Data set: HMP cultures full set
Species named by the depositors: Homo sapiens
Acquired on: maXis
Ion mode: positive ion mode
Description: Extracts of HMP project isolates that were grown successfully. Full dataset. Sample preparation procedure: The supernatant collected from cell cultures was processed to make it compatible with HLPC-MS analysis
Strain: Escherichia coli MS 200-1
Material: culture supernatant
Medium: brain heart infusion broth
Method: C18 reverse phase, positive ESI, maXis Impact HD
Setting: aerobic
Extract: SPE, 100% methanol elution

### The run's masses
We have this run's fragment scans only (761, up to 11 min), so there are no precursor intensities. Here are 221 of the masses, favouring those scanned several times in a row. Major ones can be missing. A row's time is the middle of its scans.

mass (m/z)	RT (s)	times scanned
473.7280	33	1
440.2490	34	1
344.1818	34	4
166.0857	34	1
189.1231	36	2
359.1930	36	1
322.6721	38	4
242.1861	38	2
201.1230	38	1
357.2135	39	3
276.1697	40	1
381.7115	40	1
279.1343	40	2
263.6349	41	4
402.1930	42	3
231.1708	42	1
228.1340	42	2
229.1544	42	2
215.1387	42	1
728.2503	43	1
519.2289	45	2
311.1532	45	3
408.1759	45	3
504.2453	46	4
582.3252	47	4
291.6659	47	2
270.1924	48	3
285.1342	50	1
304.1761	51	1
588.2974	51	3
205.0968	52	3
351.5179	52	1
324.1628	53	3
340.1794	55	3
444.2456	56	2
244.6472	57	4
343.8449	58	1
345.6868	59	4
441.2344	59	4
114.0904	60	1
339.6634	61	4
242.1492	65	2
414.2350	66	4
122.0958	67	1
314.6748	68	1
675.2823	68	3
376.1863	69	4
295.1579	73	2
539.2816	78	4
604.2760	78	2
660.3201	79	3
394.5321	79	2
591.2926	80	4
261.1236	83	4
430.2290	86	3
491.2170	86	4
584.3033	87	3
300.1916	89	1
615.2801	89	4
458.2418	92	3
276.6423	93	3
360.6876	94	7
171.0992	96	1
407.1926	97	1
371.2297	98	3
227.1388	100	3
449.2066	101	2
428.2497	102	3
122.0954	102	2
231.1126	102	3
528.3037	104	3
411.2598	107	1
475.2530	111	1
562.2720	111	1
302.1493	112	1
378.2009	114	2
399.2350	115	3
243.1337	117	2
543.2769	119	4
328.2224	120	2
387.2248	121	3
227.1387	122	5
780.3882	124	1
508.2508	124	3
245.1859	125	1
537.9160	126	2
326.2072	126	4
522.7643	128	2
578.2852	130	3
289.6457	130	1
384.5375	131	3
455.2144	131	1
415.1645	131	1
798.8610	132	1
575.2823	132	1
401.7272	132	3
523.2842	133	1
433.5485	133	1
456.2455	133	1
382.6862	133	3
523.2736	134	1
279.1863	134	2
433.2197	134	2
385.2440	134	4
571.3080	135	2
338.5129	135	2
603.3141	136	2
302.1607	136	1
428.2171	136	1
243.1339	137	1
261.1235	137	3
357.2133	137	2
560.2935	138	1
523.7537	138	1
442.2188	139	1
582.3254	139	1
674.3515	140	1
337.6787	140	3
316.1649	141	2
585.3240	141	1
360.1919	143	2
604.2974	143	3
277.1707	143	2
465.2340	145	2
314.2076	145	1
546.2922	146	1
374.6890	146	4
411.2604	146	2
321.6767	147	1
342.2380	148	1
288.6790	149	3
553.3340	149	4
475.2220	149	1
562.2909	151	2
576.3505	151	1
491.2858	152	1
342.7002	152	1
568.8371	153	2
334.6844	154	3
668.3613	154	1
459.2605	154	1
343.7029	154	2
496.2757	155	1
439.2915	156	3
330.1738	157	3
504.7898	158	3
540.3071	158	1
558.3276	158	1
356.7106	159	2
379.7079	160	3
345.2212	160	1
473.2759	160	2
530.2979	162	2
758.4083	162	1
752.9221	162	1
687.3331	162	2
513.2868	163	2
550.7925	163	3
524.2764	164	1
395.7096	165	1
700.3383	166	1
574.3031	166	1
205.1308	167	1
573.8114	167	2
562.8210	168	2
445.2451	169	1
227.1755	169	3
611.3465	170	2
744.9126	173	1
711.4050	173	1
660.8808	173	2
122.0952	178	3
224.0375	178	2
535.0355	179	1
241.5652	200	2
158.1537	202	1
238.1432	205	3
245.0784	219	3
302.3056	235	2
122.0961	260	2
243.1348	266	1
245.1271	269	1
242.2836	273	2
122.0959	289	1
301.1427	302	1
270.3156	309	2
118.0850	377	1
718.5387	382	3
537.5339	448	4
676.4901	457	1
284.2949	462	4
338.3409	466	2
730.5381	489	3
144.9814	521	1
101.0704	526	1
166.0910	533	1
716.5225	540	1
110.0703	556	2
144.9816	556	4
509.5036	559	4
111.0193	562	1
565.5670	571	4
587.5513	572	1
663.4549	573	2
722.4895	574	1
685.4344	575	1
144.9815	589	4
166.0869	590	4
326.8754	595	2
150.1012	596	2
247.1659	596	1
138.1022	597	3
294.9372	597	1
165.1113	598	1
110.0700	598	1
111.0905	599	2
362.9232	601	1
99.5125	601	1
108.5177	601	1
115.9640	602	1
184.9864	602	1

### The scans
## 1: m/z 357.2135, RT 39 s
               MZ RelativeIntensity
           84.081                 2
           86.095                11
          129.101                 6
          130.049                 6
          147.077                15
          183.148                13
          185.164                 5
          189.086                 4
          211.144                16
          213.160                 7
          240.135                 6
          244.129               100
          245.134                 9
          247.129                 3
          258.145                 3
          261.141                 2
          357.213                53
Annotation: [M+H]+ of C16H28N4O5; a weak lead is Ile-Pro-Gln, CCC(C)C(N)C(=O)N1CCCC1C(=O)NC(CCC(N)=O)C(=O)O or something close to it.
Chance of each structure for C16H28N4O5 [M+H]+: Ile-Pro-Gln, CCC(C)C(N)C(=O)N1CCCC1C(=O)NC(CCC(N)=O)C(=O)O, p=0.26; Leu-Pro-Gln, CC(C)CC(N)C(=O)N1CCCC1C(=O)NC(CCC(N)=O)C(=O)O, p=0.15; not listed, p=0.59
Peaks: m/z 357.213 C16H29N4O5+ precursor; m/z 244.129 C10H18N3O4+ (loss of C6H11NO); m/z 240.135 C11H18N3O3+ (loss of C5H11NO2); m/z 213.160 C11H21N2O2+ (loss of C5H8N2O3); m/z 211.144 C11H19N2O2+ (loss of C5H10N2O3); m/z 189.086 C7H13N2O4+ (loss of C9H16N2O); m/z 185.164 C10H21N2O+ (loss of C6H8N2O4); m/z 183.148 C10H19N2O+ (loss of C6H10N2O4); m/z 147.077 C5H11N2O3+; m/z 130.049 C5H8NO3+; m/z 86.095 C5H12N+

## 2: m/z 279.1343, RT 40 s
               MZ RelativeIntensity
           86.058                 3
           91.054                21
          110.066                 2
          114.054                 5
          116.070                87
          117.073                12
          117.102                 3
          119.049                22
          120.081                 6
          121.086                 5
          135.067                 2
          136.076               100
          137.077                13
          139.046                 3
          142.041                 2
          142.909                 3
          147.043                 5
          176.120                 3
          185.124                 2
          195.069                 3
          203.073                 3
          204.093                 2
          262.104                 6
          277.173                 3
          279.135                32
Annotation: C14H18N2O4, [M+H]+: tyrosyl-proline or an isomer (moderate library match). NC(Cc1ccc(O)cc1)C(=O)N1CCCC1C(=O)O. (Carboxylic acids and derivatives).
Peaks: m/z 279.135 C14H19N2O4+ precursor; m/z 147.043 C9H7O2+ (loss of C5H12N2O2); m/z 136.076 C8H10NO+ (loss of C6H9NO3); m/z 120.081 C8H10N+ (loss of C6H9NO4); m/z 119.049 C8H7O+ (loss of C6H12N2O3); m/z 116.070 C5H10NO2+ (loss of C9H9NO2); m/z 114.054 C5H8NO2+ (loss of C9H11NO2); m/z 91.054 C7H7+ (loss of C7H12N2O4)

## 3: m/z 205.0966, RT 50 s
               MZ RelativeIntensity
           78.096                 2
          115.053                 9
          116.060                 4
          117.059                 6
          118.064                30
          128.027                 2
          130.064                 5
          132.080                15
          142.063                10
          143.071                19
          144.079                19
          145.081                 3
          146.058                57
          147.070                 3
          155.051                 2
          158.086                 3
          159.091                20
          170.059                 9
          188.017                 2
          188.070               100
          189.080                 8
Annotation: Neutral formula C11H12N2O2 ([M+H]+); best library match Tryptophan, SMILES NC(Cc1c[nH]c2ccccc12)C(=O)O. Class: Organoheterocyclic compounds / Indoles and derivatives.
Peaks: m/z 188.070 C11H10NO2+ (loss of NH3); m/z 170.059 C11H8NO+ (loss of H2O + NH3); m/z 159.091 C10H11N2+ tryptophan immonium; m/z 146.058 C9H8NO+ (loss of C2H5NO); m/z 143.071 C10H9N+•; m/z 132.080 C9H10N+ (*Cc1c[nH]c2ccccc12); m/z 130.064 C9H8N+ indolylmethyl (quinolinium); m/z 118.064 C8H8N+ (*c1c[nH]c2ccccc12); m/z 115.053 C9H7+ (loss of C2H6N2O2)

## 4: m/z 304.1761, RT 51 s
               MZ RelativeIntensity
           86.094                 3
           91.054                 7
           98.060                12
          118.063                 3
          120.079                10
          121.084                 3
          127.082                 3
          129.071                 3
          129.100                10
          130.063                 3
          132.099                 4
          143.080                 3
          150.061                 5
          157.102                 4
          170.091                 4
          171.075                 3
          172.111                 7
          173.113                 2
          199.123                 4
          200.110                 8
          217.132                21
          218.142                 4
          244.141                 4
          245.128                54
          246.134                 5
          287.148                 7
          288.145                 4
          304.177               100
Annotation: [M+H]+ of C15H21N5O2; probably N=C(N)NCCCC1NC(=O)C(Cc2ccccc2)NC1=O or a near isomer. Class: Carboxylic acids and derivatives.
Peaks: m/z 304.177 C15H22N5O2+ precursor; m/z 288.145 C14H18N5O2+ (loss of CH4); m/z 287.148 C15H19N4O2+ (loss of NH3); m/z 245.128 C14H17N2O2+ (loss of CH5N3); m/z 199.123 C13H15N2+ (loss of C2H7N3O2); m/z 172.111 C12H14N+ (loss of C3H8N4O2); m/z 170.091 C7H12N3O2+ (loss of C8H10N2); m/z 120.079 C8H10N+ (loss of C7H12N4O2); m/z 98.060 C5H8NO+; m/z 91.054 C7H7+

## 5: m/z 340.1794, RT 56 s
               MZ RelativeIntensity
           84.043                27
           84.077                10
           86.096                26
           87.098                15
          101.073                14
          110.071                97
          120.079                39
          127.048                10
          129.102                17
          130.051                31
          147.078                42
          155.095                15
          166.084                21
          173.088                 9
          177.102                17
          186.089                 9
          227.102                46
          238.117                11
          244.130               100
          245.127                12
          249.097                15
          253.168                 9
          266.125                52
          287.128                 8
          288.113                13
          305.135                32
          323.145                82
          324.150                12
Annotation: [M+H]+ of C18H21N5O2; probably Alogliptin, Cn1c(=O)cc(N2CCCC(N)C2)n(Cc2ccccc2C#N)c1=O or a near isomer. This scan alone may not settle the call.
Chance of each structure for C18H21N5O2 [M+H]+: Alogliptin, Cn1c(=O)cc(N2CCCC(N)C2)n(Cc2ccccc2C#N)c1=O, p=0.42; not listed, p=0.58
Peaks: m/z 287.128 C18H15N4+ (loss of 2 H2O + NH3); m/z 253.168 C17H21N2+ (loss of CHN3O2); m/z 245.127 C14H17N2O2+ (loss of C4H5N3); m/z 244.130 C13H16N4O+•; m/z 177.102 C10H13N2O+ (loss of C8H9N3O); m/z 166.084 C7H10N4O+•; m/z 147.078 C8H9N3+•; m/z 130.051 C8H6N2+•; m/z 129.102 C6H13N2O+; m/z 120.079 C8H10N+; m/z 110.071 C5H8N3+; m/z 86.096 C5H12N+

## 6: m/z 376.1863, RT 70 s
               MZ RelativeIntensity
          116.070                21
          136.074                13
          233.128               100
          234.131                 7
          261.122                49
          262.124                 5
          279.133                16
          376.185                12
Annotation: [M+H]+ of C19H25N3O5; probably Pro-Tyr-Pro, O=C(NC(Cc1ccc(O)cc1)C(=O)N1CCCC1C(=O)O)C1CCCN1 or a near isomer.
Peaks: m/z 376.185 C19H26N3O5+ precursor; m/z 279.133 C14H19N2O4+ (loss of C5H7NO); m/z 261.122 C14H17N2O3+ (loss of C5H9NO2); m/z 233.128 C13H17N2O2+ (loss of C6H9NO3); m/z 116.070 C5H10NO2+

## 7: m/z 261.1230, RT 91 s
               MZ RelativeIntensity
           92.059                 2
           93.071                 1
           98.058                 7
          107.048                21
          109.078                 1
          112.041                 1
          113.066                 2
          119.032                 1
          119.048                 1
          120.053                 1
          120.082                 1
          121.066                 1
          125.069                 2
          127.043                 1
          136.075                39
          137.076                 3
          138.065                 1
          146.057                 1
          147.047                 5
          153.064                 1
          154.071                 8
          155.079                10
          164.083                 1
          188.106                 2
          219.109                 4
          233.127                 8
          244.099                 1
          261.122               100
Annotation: [M+H]+ of C14H16N2O3; probably cyclo(tyrosyl-prolyl), O=C1NC(Cc2ccc(O)cc2)C(=O)N2CCCC12 or a near isomer. Class: Carboxylic acids and derivatives. This scan alone may not settle the call.
Peaks: m/z 261.122 C14H17N2O3+ precursor; m/z 233.127 C13H17N2O2+ (loss of CO); m/z 188.106 C12H14NO+ (loss of C2H3NO2); m/z 136.075 C8H10NO+ (loss of C6H7NO2); m/z 107.048 C7H7O+ (loss of C7H10N2O2)

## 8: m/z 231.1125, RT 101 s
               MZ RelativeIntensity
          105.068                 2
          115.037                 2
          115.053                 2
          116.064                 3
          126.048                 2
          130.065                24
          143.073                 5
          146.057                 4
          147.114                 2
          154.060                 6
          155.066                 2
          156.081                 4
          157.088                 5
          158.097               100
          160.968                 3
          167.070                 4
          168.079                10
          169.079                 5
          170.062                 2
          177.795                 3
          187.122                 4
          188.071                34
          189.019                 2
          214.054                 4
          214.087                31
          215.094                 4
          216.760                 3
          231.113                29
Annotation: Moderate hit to Tetrahydroharman-3-carboxylic acid, CC1NC(C(=O)O)Cc2c1[nH]c1ccccc21; C13H14N2O2 as [M+H]+. The formula is firmer than the structure. Compound class: Alkaloids and derivatives / Harmala alkaloids.
Peaks: m/z 231.113 C13H15N2O2+ precursor; m/z 214.087 C13H12NO2+ (loss of NH3); m/z 188.071 C11H10NO2+ (loss of C2H5N); m/z 187.122 C12H15N2+ (loss of CO2); m/z 158.097 C11H12N+ (loss of C2H3NO2); m/z 130.065 C9H8N+ (loss of C4H7NO2)

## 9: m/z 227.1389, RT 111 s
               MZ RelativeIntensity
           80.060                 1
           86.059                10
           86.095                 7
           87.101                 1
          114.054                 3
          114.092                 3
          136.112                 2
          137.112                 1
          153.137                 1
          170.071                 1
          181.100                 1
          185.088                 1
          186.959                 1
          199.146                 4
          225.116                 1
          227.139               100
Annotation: [M+H]+, C11H18N2O3, CC(C)CC1NC(=O)C2CC(O)CN2C1=O, cyclo(L-Leu-L-4-Hyp) [level 2] Isomers are not excluded. Class: Carboxylic acids and derivatives.
Peaks: m/z 227.139 C11H19N2O3+ precursor; m/z 153.137 C9H17N2+ (loss of C2H2O3); m/z 136.112 C9H14N+ (loss of C2H5NO3); m/z 114.092 C6H12NO+ (loss of C5H7NO2); m/z 114.054 C5H8NO2+ (loss of C6H11NO); m/z 86.095 C5H12N+ (loss of C6H7NO3); m/z 86.059 C4H8NO+ (loss of C7H11NO2)

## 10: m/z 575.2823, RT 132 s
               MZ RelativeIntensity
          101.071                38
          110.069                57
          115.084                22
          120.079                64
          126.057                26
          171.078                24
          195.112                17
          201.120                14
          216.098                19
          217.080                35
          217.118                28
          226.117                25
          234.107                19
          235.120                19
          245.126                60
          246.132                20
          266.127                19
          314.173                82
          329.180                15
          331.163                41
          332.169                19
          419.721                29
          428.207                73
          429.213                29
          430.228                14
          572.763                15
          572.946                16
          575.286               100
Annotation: [M+H]+ of C27H38N6O8; a weak lead is NC(=O)CCC(NC(=O)C1CCCN1C(=O)C1CCCN1C(=O)C(N)Cc1ccccc1)C(=O)NC(CO)C(=O)O or something close to it. Class: Polypeptides. This scan alone may not settle the call.
Peaks: m/z 575.286 C27H39N6O8+ precursor; m/z 430.228 C18H32N5O7+ (loss of C9H7NO); m/z 429.213 C22H29N4O5+ (loss of C5H10N2O3); m/z 331.163 C18H23N2O4+; m/z 329.180 C14H25N4O5+; m/z 266.127 C16H16N3O+; m/z 234.107 C8H16N3O5+; m/z 226.117 C10H16N3O3+; m/z 216.098 C8H14N3O4+; m/z 195.112 C10H15N2O2+; m/z 171.078 C10H9N3+•; m/z 101.071 C4H9N2O+

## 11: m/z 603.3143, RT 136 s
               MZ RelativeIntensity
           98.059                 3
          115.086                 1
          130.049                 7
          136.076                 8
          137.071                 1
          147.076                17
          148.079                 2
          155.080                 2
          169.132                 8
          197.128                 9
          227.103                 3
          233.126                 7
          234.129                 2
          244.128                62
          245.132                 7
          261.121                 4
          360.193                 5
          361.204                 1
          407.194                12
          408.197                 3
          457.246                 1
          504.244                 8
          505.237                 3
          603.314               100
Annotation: [M+H]+ of C29H42N6O8; probably CC(C)C(N)C(=O)N1CCCC1C(=O)NC(Cc1ccc(O)cc1)C(=O)N1CCCC1C(=O)NC(CCC(N)=O)C(=O)O or a near isomer. Class: Polypeptides.
Peaks: m/z 603.314 C29H43N6O8+ precursor; m/z 505.237 C23H33N6O7+ (loss of C6H10O); m/z 504.244 C24H34N5O7+ (loss of C5H9NO); m/z 244.128 C10H18N3O4+; m/z 197.128 C10H17N2O2+; m/z 169.132 C9H17N2O+; m/z 147.076 C5H11N2O3+; m/z 136.076 C8H10NO+; m/z 130.049 C5H8NO3+; m/z 98.059 C5H8NO+

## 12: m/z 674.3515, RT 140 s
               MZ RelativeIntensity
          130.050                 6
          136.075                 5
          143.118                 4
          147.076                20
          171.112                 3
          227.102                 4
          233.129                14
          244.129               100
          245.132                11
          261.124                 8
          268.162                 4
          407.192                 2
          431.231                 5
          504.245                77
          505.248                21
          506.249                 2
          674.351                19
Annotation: [M+H]+ of C32H47N7O9; a weak lead is CC(N)C(=O)NC(C(=O)N1CCCC1C(=O)NC(Cc1ccc(O)cc1)C(=O)N1CCCC1C(=O)NC(CCC(N)=O)C(=O)O)C(C)C or something close to it.
Peaks: m/z 674.351 C32H48N7O9+ precursor; m/z 261.124 C14H17N2O3+; m/z 233.129 C13H17N2O2+; m/z 147.076 C5H11N2O3+; m/z 143.118 C7H15N2O+; m/z 136.075 C8H10NO+; m/z 130.050 C5H8NO3+

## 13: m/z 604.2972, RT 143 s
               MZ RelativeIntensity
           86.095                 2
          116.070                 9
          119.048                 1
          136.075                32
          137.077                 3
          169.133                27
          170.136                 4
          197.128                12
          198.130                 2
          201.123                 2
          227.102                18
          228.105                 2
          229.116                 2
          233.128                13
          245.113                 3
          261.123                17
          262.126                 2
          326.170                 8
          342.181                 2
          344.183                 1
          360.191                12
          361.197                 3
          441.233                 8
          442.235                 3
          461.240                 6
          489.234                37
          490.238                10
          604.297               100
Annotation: [M+H]+ of C29H41N5O9; probably beta-casochemotide-1, CC(C)C(NC(=O)C1CCCN1C(=O)C(N)Cc1ccc(O)cc1)C(=O)NC(CCC(=O)O)C(=O)N1CCCC1C(=O)O or a near isomer. Class: Polypeptides.
Peaks: m/z 604.297 C29H42N5O9+ precursor; m/z 489.234 C24H33N4O7+ (loss of C5H9NO2); m/z 441.233 C20H33N4O7+ (loss of C9H9NO2); m/z 360.191 C19H26N3O4+; m/z 342.181 C19H24N3O3+; m/z 326.170 C15H24N3O5+; m/z 261.123 C14H17N2O3+; m/z 245.113 C10H17N2O5+; m/z 233.128 C13H17N2O2+; m/z 227.102 C10H15N2O4+; m/z 201.123 C9H17N2O3+; m/z 197.128 C10H17N2O2+; m/z 169.133 C9H17N2O+; m/z 136.075 C8H10NO+; m/z 116.070 C5H10NO2+

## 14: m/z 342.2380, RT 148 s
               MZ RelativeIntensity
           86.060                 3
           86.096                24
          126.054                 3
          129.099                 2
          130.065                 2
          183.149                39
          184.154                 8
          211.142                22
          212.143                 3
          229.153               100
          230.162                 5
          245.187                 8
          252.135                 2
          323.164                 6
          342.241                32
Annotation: [M+H]+ of C17H31N3O4: diprotin A, CCC(C)C(N)C(=O)N1CCCC1C(=O)NC(C(=O)O)C(C)CC, or an isomer much like it. Class: Carboxylic acids and derivatives.
Chance of each structure for C17H31N3O4 [M+H]+: diprotin A, CCC(C)C(N)C(=O)N1CCCC1C(=O)NC(C(=O)O)C(C)CC, p=0.19; Leu-Pro-Ile, CCC(C)C(NC(=O)C1CCCN1C(=O)C(N)CC(C)C)C(=O)O, p=0.07; Ile-Pro-Leu, CCC(C)C(N)C(=O)N1CCCC1C(=O)NC(CC(C)C)C(=O)O, p=0.06; Leu-Pro-Leu, CC(C)CC(N)C(=O)N1CCCC1C(=O)NC(CC(C)C)C(=O)O, p=0.05; not listed, p=0.63
Peaks: m/z 342.241 C17H32N3O4+ precursor; m/z 229.153 C11H21N2O3+ (loss of C6H11NO); m/z 211.142 C11H19N2O2+ (loss of C6H13NO2); m/z 183.149 C10H19N2O+ (loss of C7H13NO3); m/z 86.096 C5H12N+

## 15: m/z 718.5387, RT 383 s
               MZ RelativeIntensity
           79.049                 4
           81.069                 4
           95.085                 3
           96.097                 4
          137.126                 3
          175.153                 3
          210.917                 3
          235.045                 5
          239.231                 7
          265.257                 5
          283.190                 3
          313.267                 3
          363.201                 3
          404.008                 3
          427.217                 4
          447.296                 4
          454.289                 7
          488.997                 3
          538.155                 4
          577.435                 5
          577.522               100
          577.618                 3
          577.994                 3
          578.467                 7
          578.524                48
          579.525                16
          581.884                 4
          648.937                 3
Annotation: Lipid: PE 34:1 (C39H76NO8P, [M+H]+). Sum composition; the individual chains are not resolved.
Peaks: m/z 454.289 C21H45NO7P+

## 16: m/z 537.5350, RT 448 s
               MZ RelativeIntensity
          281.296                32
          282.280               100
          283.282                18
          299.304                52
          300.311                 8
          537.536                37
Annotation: [M+H]+ of C34H68N2O2; a weak lead is N-[2-(hexadecanoylamino)ethyl]hexadecanamide, CCCCCCCCCCCCCCCC(=O)NCCNC(=O)CCCCCCCCCCCCCCC or something close to it. Class: Fatty Acyls.
Peaks: m/z 537.536 C34H69N2O2+ precursor; m/z 299.304 C18H39N2O+; m/z 282.280 C18H36NO+; m/z 281.296 C18H37N2+

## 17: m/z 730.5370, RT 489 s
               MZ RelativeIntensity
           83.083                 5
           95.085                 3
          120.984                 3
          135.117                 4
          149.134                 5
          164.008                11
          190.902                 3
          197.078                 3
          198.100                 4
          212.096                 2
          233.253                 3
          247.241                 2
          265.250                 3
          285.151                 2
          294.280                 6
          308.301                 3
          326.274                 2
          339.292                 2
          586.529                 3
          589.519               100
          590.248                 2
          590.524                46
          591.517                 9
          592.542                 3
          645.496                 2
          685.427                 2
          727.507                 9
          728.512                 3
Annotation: [M+H]+ of PE 35:2, C40H76NO8P (rule-based lipid annotation).
Peaks: m/z 589.519 C38H69O4+ (loss of C2H8NO4P); m/z 294.280 C19H36NO+; m/z 135.117 C10H15+

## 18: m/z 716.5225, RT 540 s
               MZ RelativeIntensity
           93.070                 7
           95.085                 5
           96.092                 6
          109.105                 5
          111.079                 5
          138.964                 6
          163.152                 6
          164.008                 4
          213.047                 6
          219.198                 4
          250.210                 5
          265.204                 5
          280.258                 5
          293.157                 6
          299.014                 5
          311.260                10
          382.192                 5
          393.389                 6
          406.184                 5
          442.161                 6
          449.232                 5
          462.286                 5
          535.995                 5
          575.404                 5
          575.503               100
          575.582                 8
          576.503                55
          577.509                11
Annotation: Level 3: PE 34:2 | C39H74NO8P | [M+H]+.
Peaks: m/z 575.503 C37H67O4+ (loss of C2H8NO4P); m/z 575.404 C31H60O7P+ (loss of C8H15NO); m/z 449.232 C21H38O8P+; m/z 311.260 C22H33N+•; m/z 111.079 C7H11O+; m/z 95.085 C7H11+; m/z 93.070 C7H9+

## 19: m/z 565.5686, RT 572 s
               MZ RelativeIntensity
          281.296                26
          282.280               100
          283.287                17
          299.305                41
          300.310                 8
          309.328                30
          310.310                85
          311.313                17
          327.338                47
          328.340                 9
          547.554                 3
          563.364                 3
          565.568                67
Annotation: [M+H]+ of C36H72N2O2; probably N-[2-(hexadecanoylamino)ethyl]octadecanamide, CCCCCCCCCCCCCCCCCC(=O)NCCNC(=O)CCCCCCCCCCCCCCC or a near isomer. Class: Fatty Acyls.
Peaks: m/z 565.568 C36H73N2O2+ precursor; m/z 327.338 C20H43N2O+; m/z 310.310 C20H40NO+; m/z 309.328 C20H41N2+; m/z 299.305 C18H39N2O+; m/z 282.280 C18H36NO+; m/z 281.296 C18H37N2+

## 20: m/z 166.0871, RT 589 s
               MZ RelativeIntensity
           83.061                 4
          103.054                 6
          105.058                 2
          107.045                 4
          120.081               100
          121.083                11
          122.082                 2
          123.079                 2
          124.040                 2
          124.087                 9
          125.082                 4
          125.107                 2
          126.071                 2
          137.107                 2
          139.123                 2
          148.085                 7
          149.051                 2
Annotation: [M+H]+ of C9H11NO2, probably Phenylalanine, NC(Cc1ccccc1)C(=O)O. Class: Carboxylic acids and derivatives.
Chance of each structure for C9H11NO2 [M+H]+: Phenylalanine, NC(Cc1ccccc1)C(=O)O, p=0.88; not listed, p=0.12
Peaks: m/z 120.081 C8H10N+ phenylalanine immonium; m/z 103.054 C8H7+ (loss of CH5NO2)

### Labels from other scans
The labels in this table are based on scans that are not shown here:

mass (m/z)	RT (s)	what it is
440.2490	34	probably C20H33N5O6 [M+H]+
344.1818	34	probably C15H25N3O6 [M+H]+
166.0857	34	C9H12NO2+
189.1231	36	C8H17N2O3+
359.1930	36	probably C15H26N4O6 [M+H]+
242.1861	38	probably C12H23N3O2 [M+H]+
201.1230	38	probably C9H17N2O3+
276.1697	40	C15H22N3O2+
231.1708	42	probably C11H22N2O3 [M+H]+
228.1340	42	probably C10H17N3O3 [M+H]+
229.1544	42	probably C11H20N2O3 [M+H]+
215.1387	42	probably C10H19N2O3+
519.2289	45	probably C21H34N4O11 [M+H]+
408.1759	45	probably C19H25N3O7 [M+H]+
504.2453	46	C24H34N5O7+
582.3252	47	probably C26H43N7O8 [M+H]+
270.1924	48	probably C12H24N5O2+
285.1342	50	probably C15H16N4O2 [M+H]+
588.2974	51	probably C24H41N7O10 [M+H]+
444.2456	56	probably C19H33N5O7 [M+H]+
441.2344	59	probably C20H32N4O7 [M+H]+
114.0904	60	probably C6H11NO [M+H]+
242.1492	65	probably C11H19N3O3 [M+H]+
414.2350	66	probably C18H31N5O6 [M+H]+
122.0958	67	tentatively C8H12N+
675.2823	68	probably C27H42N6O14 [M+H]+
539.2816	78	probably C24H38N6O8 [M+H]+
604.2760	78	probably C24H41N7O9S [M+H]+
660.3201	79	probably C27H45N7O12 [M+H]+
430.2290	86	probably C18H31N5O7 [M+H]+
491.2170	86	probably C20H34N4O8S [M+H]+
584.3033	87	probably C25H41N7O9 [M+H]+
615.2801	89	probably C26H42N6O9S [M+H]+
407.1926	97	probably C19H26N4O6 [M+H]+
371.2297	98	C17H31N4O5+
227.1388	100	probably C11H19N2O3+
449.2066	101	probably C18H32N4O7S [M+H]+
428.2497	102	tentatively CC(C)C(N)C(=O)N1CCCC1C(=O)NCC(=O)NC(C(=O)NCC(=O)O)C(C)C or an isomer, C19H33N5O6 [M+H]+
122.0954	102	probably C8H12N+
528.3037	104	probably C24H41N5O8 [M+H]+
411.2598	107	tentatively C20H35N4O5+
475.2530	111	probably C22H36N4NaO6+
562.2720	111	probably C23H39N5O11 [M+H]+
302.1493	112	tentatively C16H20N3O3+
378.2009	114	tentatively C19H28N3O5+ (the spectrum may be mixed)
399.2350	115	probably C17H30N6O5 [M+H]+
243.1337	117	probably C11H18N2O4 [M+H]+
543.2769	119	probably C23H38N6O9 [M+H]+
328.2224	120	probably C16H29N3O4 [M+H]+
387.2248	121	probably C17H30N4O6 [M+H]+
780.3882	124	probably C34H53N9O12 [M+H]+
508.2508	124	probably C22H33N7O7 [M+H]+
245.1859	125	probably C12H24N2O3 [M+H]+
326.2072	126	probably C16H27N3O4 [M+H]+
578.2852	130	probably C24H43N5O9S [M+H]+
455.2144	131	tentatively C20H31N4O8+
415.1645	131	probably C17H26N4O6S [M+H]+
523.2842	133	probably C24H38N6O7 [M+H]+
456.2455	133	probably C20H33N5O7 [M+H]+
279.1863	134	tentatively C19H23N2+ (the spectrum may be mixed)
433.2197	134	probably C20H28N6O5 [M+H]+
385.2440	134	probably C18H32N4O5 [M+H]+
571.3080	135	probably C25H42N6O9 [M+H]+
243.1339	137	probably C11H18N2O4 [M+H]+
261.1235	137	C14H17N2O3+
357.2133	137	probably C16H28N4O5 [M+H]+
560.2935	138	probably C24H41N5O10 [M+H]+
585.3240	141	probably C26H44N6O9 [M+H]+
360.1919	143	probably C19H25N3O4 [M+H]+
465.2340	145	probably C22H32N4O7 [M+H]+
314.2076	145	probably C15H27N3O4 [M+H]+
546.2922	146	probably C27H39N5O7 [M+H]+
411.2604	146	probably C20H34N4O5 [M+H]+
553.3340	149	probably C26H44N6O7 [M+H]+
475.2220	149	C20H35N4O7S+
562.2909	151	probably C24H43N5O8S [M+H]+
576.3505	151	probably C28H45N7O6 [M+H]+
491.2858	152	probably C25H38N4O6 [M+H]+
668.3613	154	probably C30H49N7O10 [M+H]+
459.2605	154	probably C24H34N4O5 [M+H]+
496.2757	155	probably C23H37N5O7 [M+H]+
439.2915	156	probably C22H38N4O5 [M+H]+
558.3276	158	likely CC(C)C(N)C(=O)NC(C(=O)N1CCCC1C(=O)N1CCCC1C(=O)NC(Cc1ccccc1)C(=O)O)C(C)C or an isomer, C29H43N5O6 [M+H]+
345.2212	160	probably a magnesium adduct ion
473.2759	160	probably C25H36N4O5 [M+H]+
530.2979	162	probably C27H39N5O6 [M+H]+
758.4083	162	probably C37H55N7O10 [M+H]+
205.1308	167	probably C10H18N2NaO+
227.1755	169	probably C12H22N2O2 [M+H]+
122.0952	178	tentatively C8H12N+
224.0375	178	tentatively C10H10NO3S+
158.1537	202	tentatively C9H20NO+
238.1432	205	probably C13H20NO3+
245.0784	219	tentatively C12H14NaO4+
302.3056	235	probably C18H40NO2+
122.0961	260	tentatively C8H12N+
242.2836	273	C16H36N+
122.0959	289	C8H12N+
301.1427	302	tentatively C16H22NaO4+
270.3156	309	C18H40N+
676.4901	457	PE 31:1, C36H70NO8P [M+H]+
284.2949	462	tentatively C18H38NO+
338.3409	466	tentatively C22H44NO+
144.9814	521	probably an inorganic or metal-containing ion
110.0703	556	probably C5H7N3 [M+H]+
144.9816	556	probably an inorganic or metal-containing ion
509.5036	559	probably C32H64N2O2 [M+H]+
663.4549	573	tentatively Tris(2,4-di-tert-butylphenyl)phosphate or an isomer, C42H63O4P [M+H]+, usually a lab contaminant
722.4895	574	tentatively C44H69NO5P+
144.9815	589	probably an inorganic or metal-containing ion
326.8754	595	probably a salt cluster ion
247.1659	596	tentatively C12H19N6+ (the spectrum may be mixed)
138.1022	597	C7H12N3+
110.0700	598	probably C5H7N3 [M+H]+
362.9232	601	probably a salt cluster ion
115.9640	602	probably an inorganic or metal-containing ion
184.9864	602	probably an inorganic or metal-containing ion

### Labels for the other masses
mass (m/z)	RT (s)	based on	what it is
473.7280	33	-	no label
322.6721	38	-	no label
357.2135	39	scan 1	tentatively Ile-Pro-Gln or an isomer, C16H28N4O5 [M+H]+
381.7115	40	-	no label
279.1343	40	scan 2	tentatively tyrosyl-proline or an isomer, C14H18N2O4 [M+H]+
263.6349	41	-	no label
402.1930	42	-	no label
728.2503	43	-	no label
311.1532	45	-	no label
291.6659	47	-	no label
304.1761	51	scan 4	likely N=C(N)NCCCC1NC(=O)C(Cc2ccccc2)NC1=O or an isomer, C15H21N5O2 [M+H]+
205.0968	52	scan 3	putatively Tryptophan, C11H12N2O2 [M+H]+
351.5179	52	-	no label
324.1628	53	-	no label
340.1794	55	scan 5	likely Alogliptin or an isomer, C18H21N5O2 [M+H]+
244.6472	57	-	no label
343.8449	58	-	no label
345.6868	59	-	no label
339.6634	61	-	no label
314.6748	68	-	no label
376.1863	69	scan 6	likely Pro-Tyr-Pro or an isomer, C19H25N3O5 [M+H]+
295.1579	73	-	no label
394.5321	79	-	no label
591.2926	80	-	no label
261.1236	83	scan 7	likely cyclo(tyrosyl-prolyl) or an isomer, C14H16N2O3 [M+H]+
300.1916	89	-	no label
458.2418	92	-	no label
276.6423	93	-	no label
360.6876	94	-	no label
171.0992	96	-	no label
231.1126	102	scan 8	tentatively Tetrahydroharman-3-carboxylic acid or an isomer, C13H14N2O2 [M+H]+
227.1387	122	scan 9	putatively cyclo(L-Leu-L-4-Hyp) or an isomer, C11H18N2O3 [M+H]+
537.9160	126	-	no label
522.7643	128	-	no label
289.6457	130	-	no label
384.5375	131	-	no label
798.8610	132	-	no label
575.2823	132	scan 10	tentatively NC(=O)CCC(NC(=O)C1CCCN1C(=O)C1CCCN1C(=O)C(N)Cc1ccccc1)C(=O)NC(CO)C(=O)O or an isomer, C27H38N6O8 [M+H]+
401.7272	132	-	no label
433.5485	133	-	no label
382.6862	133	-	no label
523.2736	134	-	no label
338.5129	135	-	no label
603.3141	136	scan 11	likely CC(C)C(N)C(=O)N1CCCC1C(=O)NC(Cc1ccc(O)cc1)C(=O)N1CCCC1C(=O)NC(CCC(N)=O)C(=O)O or an isomer, C29H42N6O8 [M+H]+
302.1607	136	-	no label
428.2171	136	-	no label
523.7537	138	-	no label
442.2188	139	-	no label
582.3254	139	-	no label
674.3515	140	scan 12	tentatively CC(N)C(=O)NC(C(=O)N1CCCC1C(=O)NC(Cc1ccc(O)cc1)C(=O)N1CCCC1C(=O)NC(CCC(N)=O)C(=O)O)C(C)C or an isomer, C32H47N7O9 [M+H]+
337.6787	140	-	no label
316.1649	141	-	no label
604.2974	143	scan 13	likely beta-casochemotide-1 or an isomer, C29H41N5O9 [M+H]+
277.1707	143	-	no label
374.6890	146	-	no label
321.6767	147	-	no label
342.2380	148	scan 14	diprotin A or an isomer, C17H31N3O4 [M+H]+
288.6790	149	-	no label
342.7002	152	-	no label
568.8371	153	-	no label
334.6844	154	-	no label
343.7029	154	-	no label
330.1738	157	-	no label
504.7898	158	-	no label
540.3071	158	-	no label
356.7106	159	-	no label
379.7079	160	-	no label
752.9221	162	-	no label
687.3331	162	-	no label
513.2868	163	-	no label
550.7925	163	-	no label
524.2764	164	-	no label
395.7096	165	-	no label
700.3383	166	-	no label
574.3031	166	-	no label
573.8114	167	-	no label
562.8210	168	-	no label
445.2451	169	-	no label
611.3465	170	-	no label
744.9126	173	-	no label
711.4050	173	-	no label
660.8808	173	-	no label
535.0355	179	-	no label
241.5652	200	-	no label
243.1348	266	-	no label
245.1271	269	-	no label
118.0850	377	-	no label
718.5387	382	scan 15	PE 34:1, C39H76NO8P [M+H]+
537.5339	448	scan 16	tentatively N-[2-(hexadecanoylamino)ethyl]hexadecanamide or an isomer, C34H68N2O2 [M+H]+, usually a lab contaminant
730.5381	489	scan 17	PE 35:2, C40H76NO8P [M+H]+
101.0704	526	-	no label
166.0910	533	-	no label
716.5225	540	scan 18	PE 34:2, C39H74NO8P [M+H]+
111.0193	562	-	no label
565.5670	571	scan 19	likely N-[2-(hexadecanoylamino)ethyl]octadecanamide or an isomer, C36H72N2O2 [M+H]+, usually a lab contaminant
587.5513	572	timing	probably [M+Na]+ of the molecule that gives 565.5670 (likely N-[2-(hexadecanoylamino)ethyl]octadecanamide or an isomer), usually a lab contaminant
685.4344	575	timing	probably [M+Na]+ of the molecule that gives 663.4549 (tentatively Tris(2,4-di-tert-butylphenyl)phosphate or an isomer), usually a lab contaminant
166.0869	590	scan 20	likely Phenylalanine, C9H11NO2 [M+H]+
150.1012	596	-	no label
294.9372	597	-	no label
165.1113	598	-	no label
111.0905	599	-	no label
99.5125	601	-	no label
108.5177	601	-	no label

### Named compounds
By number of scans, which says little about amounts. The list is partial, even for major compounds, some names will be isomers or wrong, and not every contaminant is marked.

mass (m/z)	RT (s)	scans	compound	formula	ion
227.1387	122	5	putatively cyclo(L-Leu-L-4-Hyp) or an isomer	C11H18N2O3	[M+H]+
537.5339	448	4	tentatively N-[2-(hexadecanoylamino)ethyl]hexadecanamide or an isomer, usually a lab contaminant	C34H68N2O2	[M+H]+
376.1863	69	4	likely Pro-Tyr-Pro or an isomer	C19H25N3O5	[M+H]+
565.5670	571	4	likely N-[2-(hexadecanoylamino)ethyl]octadecanamide or an isomer, usually a lab contaminant	C36H72N2O2	[M+H]+
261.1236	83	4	likely cyclo(tyrosyl-prolyl) or an isomer	C14H16N2O3	[M+H]+
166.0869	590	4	likely Phenylalanine	C9H11NO2	[M+H]+
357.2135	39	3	tentatively Ile-Pro-Gln or an isomer	C16H28N4O5	[M+H]+
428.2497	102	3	tentatively CC(C)C(N)C(=O)N1CCCC1C(=O)NCC(=O)NC(C(=O)NCC(=O)O)C(C)C or an isomer	C19H33N5O6	[M+H]+
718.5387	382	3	PE 34:1	C39H76NO8P	[M+H]+
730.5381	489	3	PE 35:2	C40H76NO8P	[M+H]+
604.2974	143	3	likely beta-casochemotide-1 or an isomer	C29H41N5O9	[M+H]+
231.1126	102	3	tentatively Tetrahydroharman-3-carboxylic acid or an isomer	C13H14N2O2	[M+H]+
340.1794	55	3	likely Alogliptin or an isomer	C18H21N5O2	[M+H]+
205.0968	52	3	putatively Tryptophan	C11H12N2O2	[M+H]+
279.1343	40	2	tentatively tyrosyl-proline or an isomer	C14H18N2O4	[M+H]+
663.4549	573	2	tentatively Tris(2,4-di-tert-butylphenyl)phosphate or an isomer, usually a lab contaminant	C42H63O4P	[M+H]+
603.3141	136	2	likely CC(C)C(N)C(=O)N1CCCC1C(=O)NC(Cc1ccc(O)cc1)C(=O)N1CCCC1C(=O)NC(CCC(N)=O)C(=O)O or an isomer	C29H42N6O8	[M+H]+
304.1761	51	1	likely N=C(N)NCCCC1NC(=O)C(Cc2ccccc2)NC1=O or an isomer	C15H21N5O2	[M+H]+
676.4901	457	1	PE 31:1	C36H70NO8P	[M+H]+
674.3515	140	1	tentatively CC(N)C(=O)NC(C(=O)N1CCCC1C(=O)NC(Cc1ccc(O)cc1)C(=O)N1CCCC1C(=O)NC(CCC(N)=O)C(=O)O)C(C)C or an isomer	C32H47N7O9	[M+H]+
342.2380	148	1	diprotin A or an isomer	C17H31N3O4	[M+H]+
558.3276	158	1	likely CC(C)C(N)C(=O)NC(C(=O)N1CCCC1C(=O)N1CCCC1C(=O)NC(Cc1ccccc1)C(=O)O)C(C)C or an isomer	C29H43N5O6	[M+H]+
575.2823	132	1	tentatively NC(=O)CCC(NC(=O)C1CCCN1C(=O)C1CCCN1C(=O)C(N)Cc1ccccc1)C(=O)NC(CO)C(=O)O or an isomer	C27H38N6O8	[M+H]+
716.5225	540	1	PE 34:2	C39H74NO8P	[M+H]+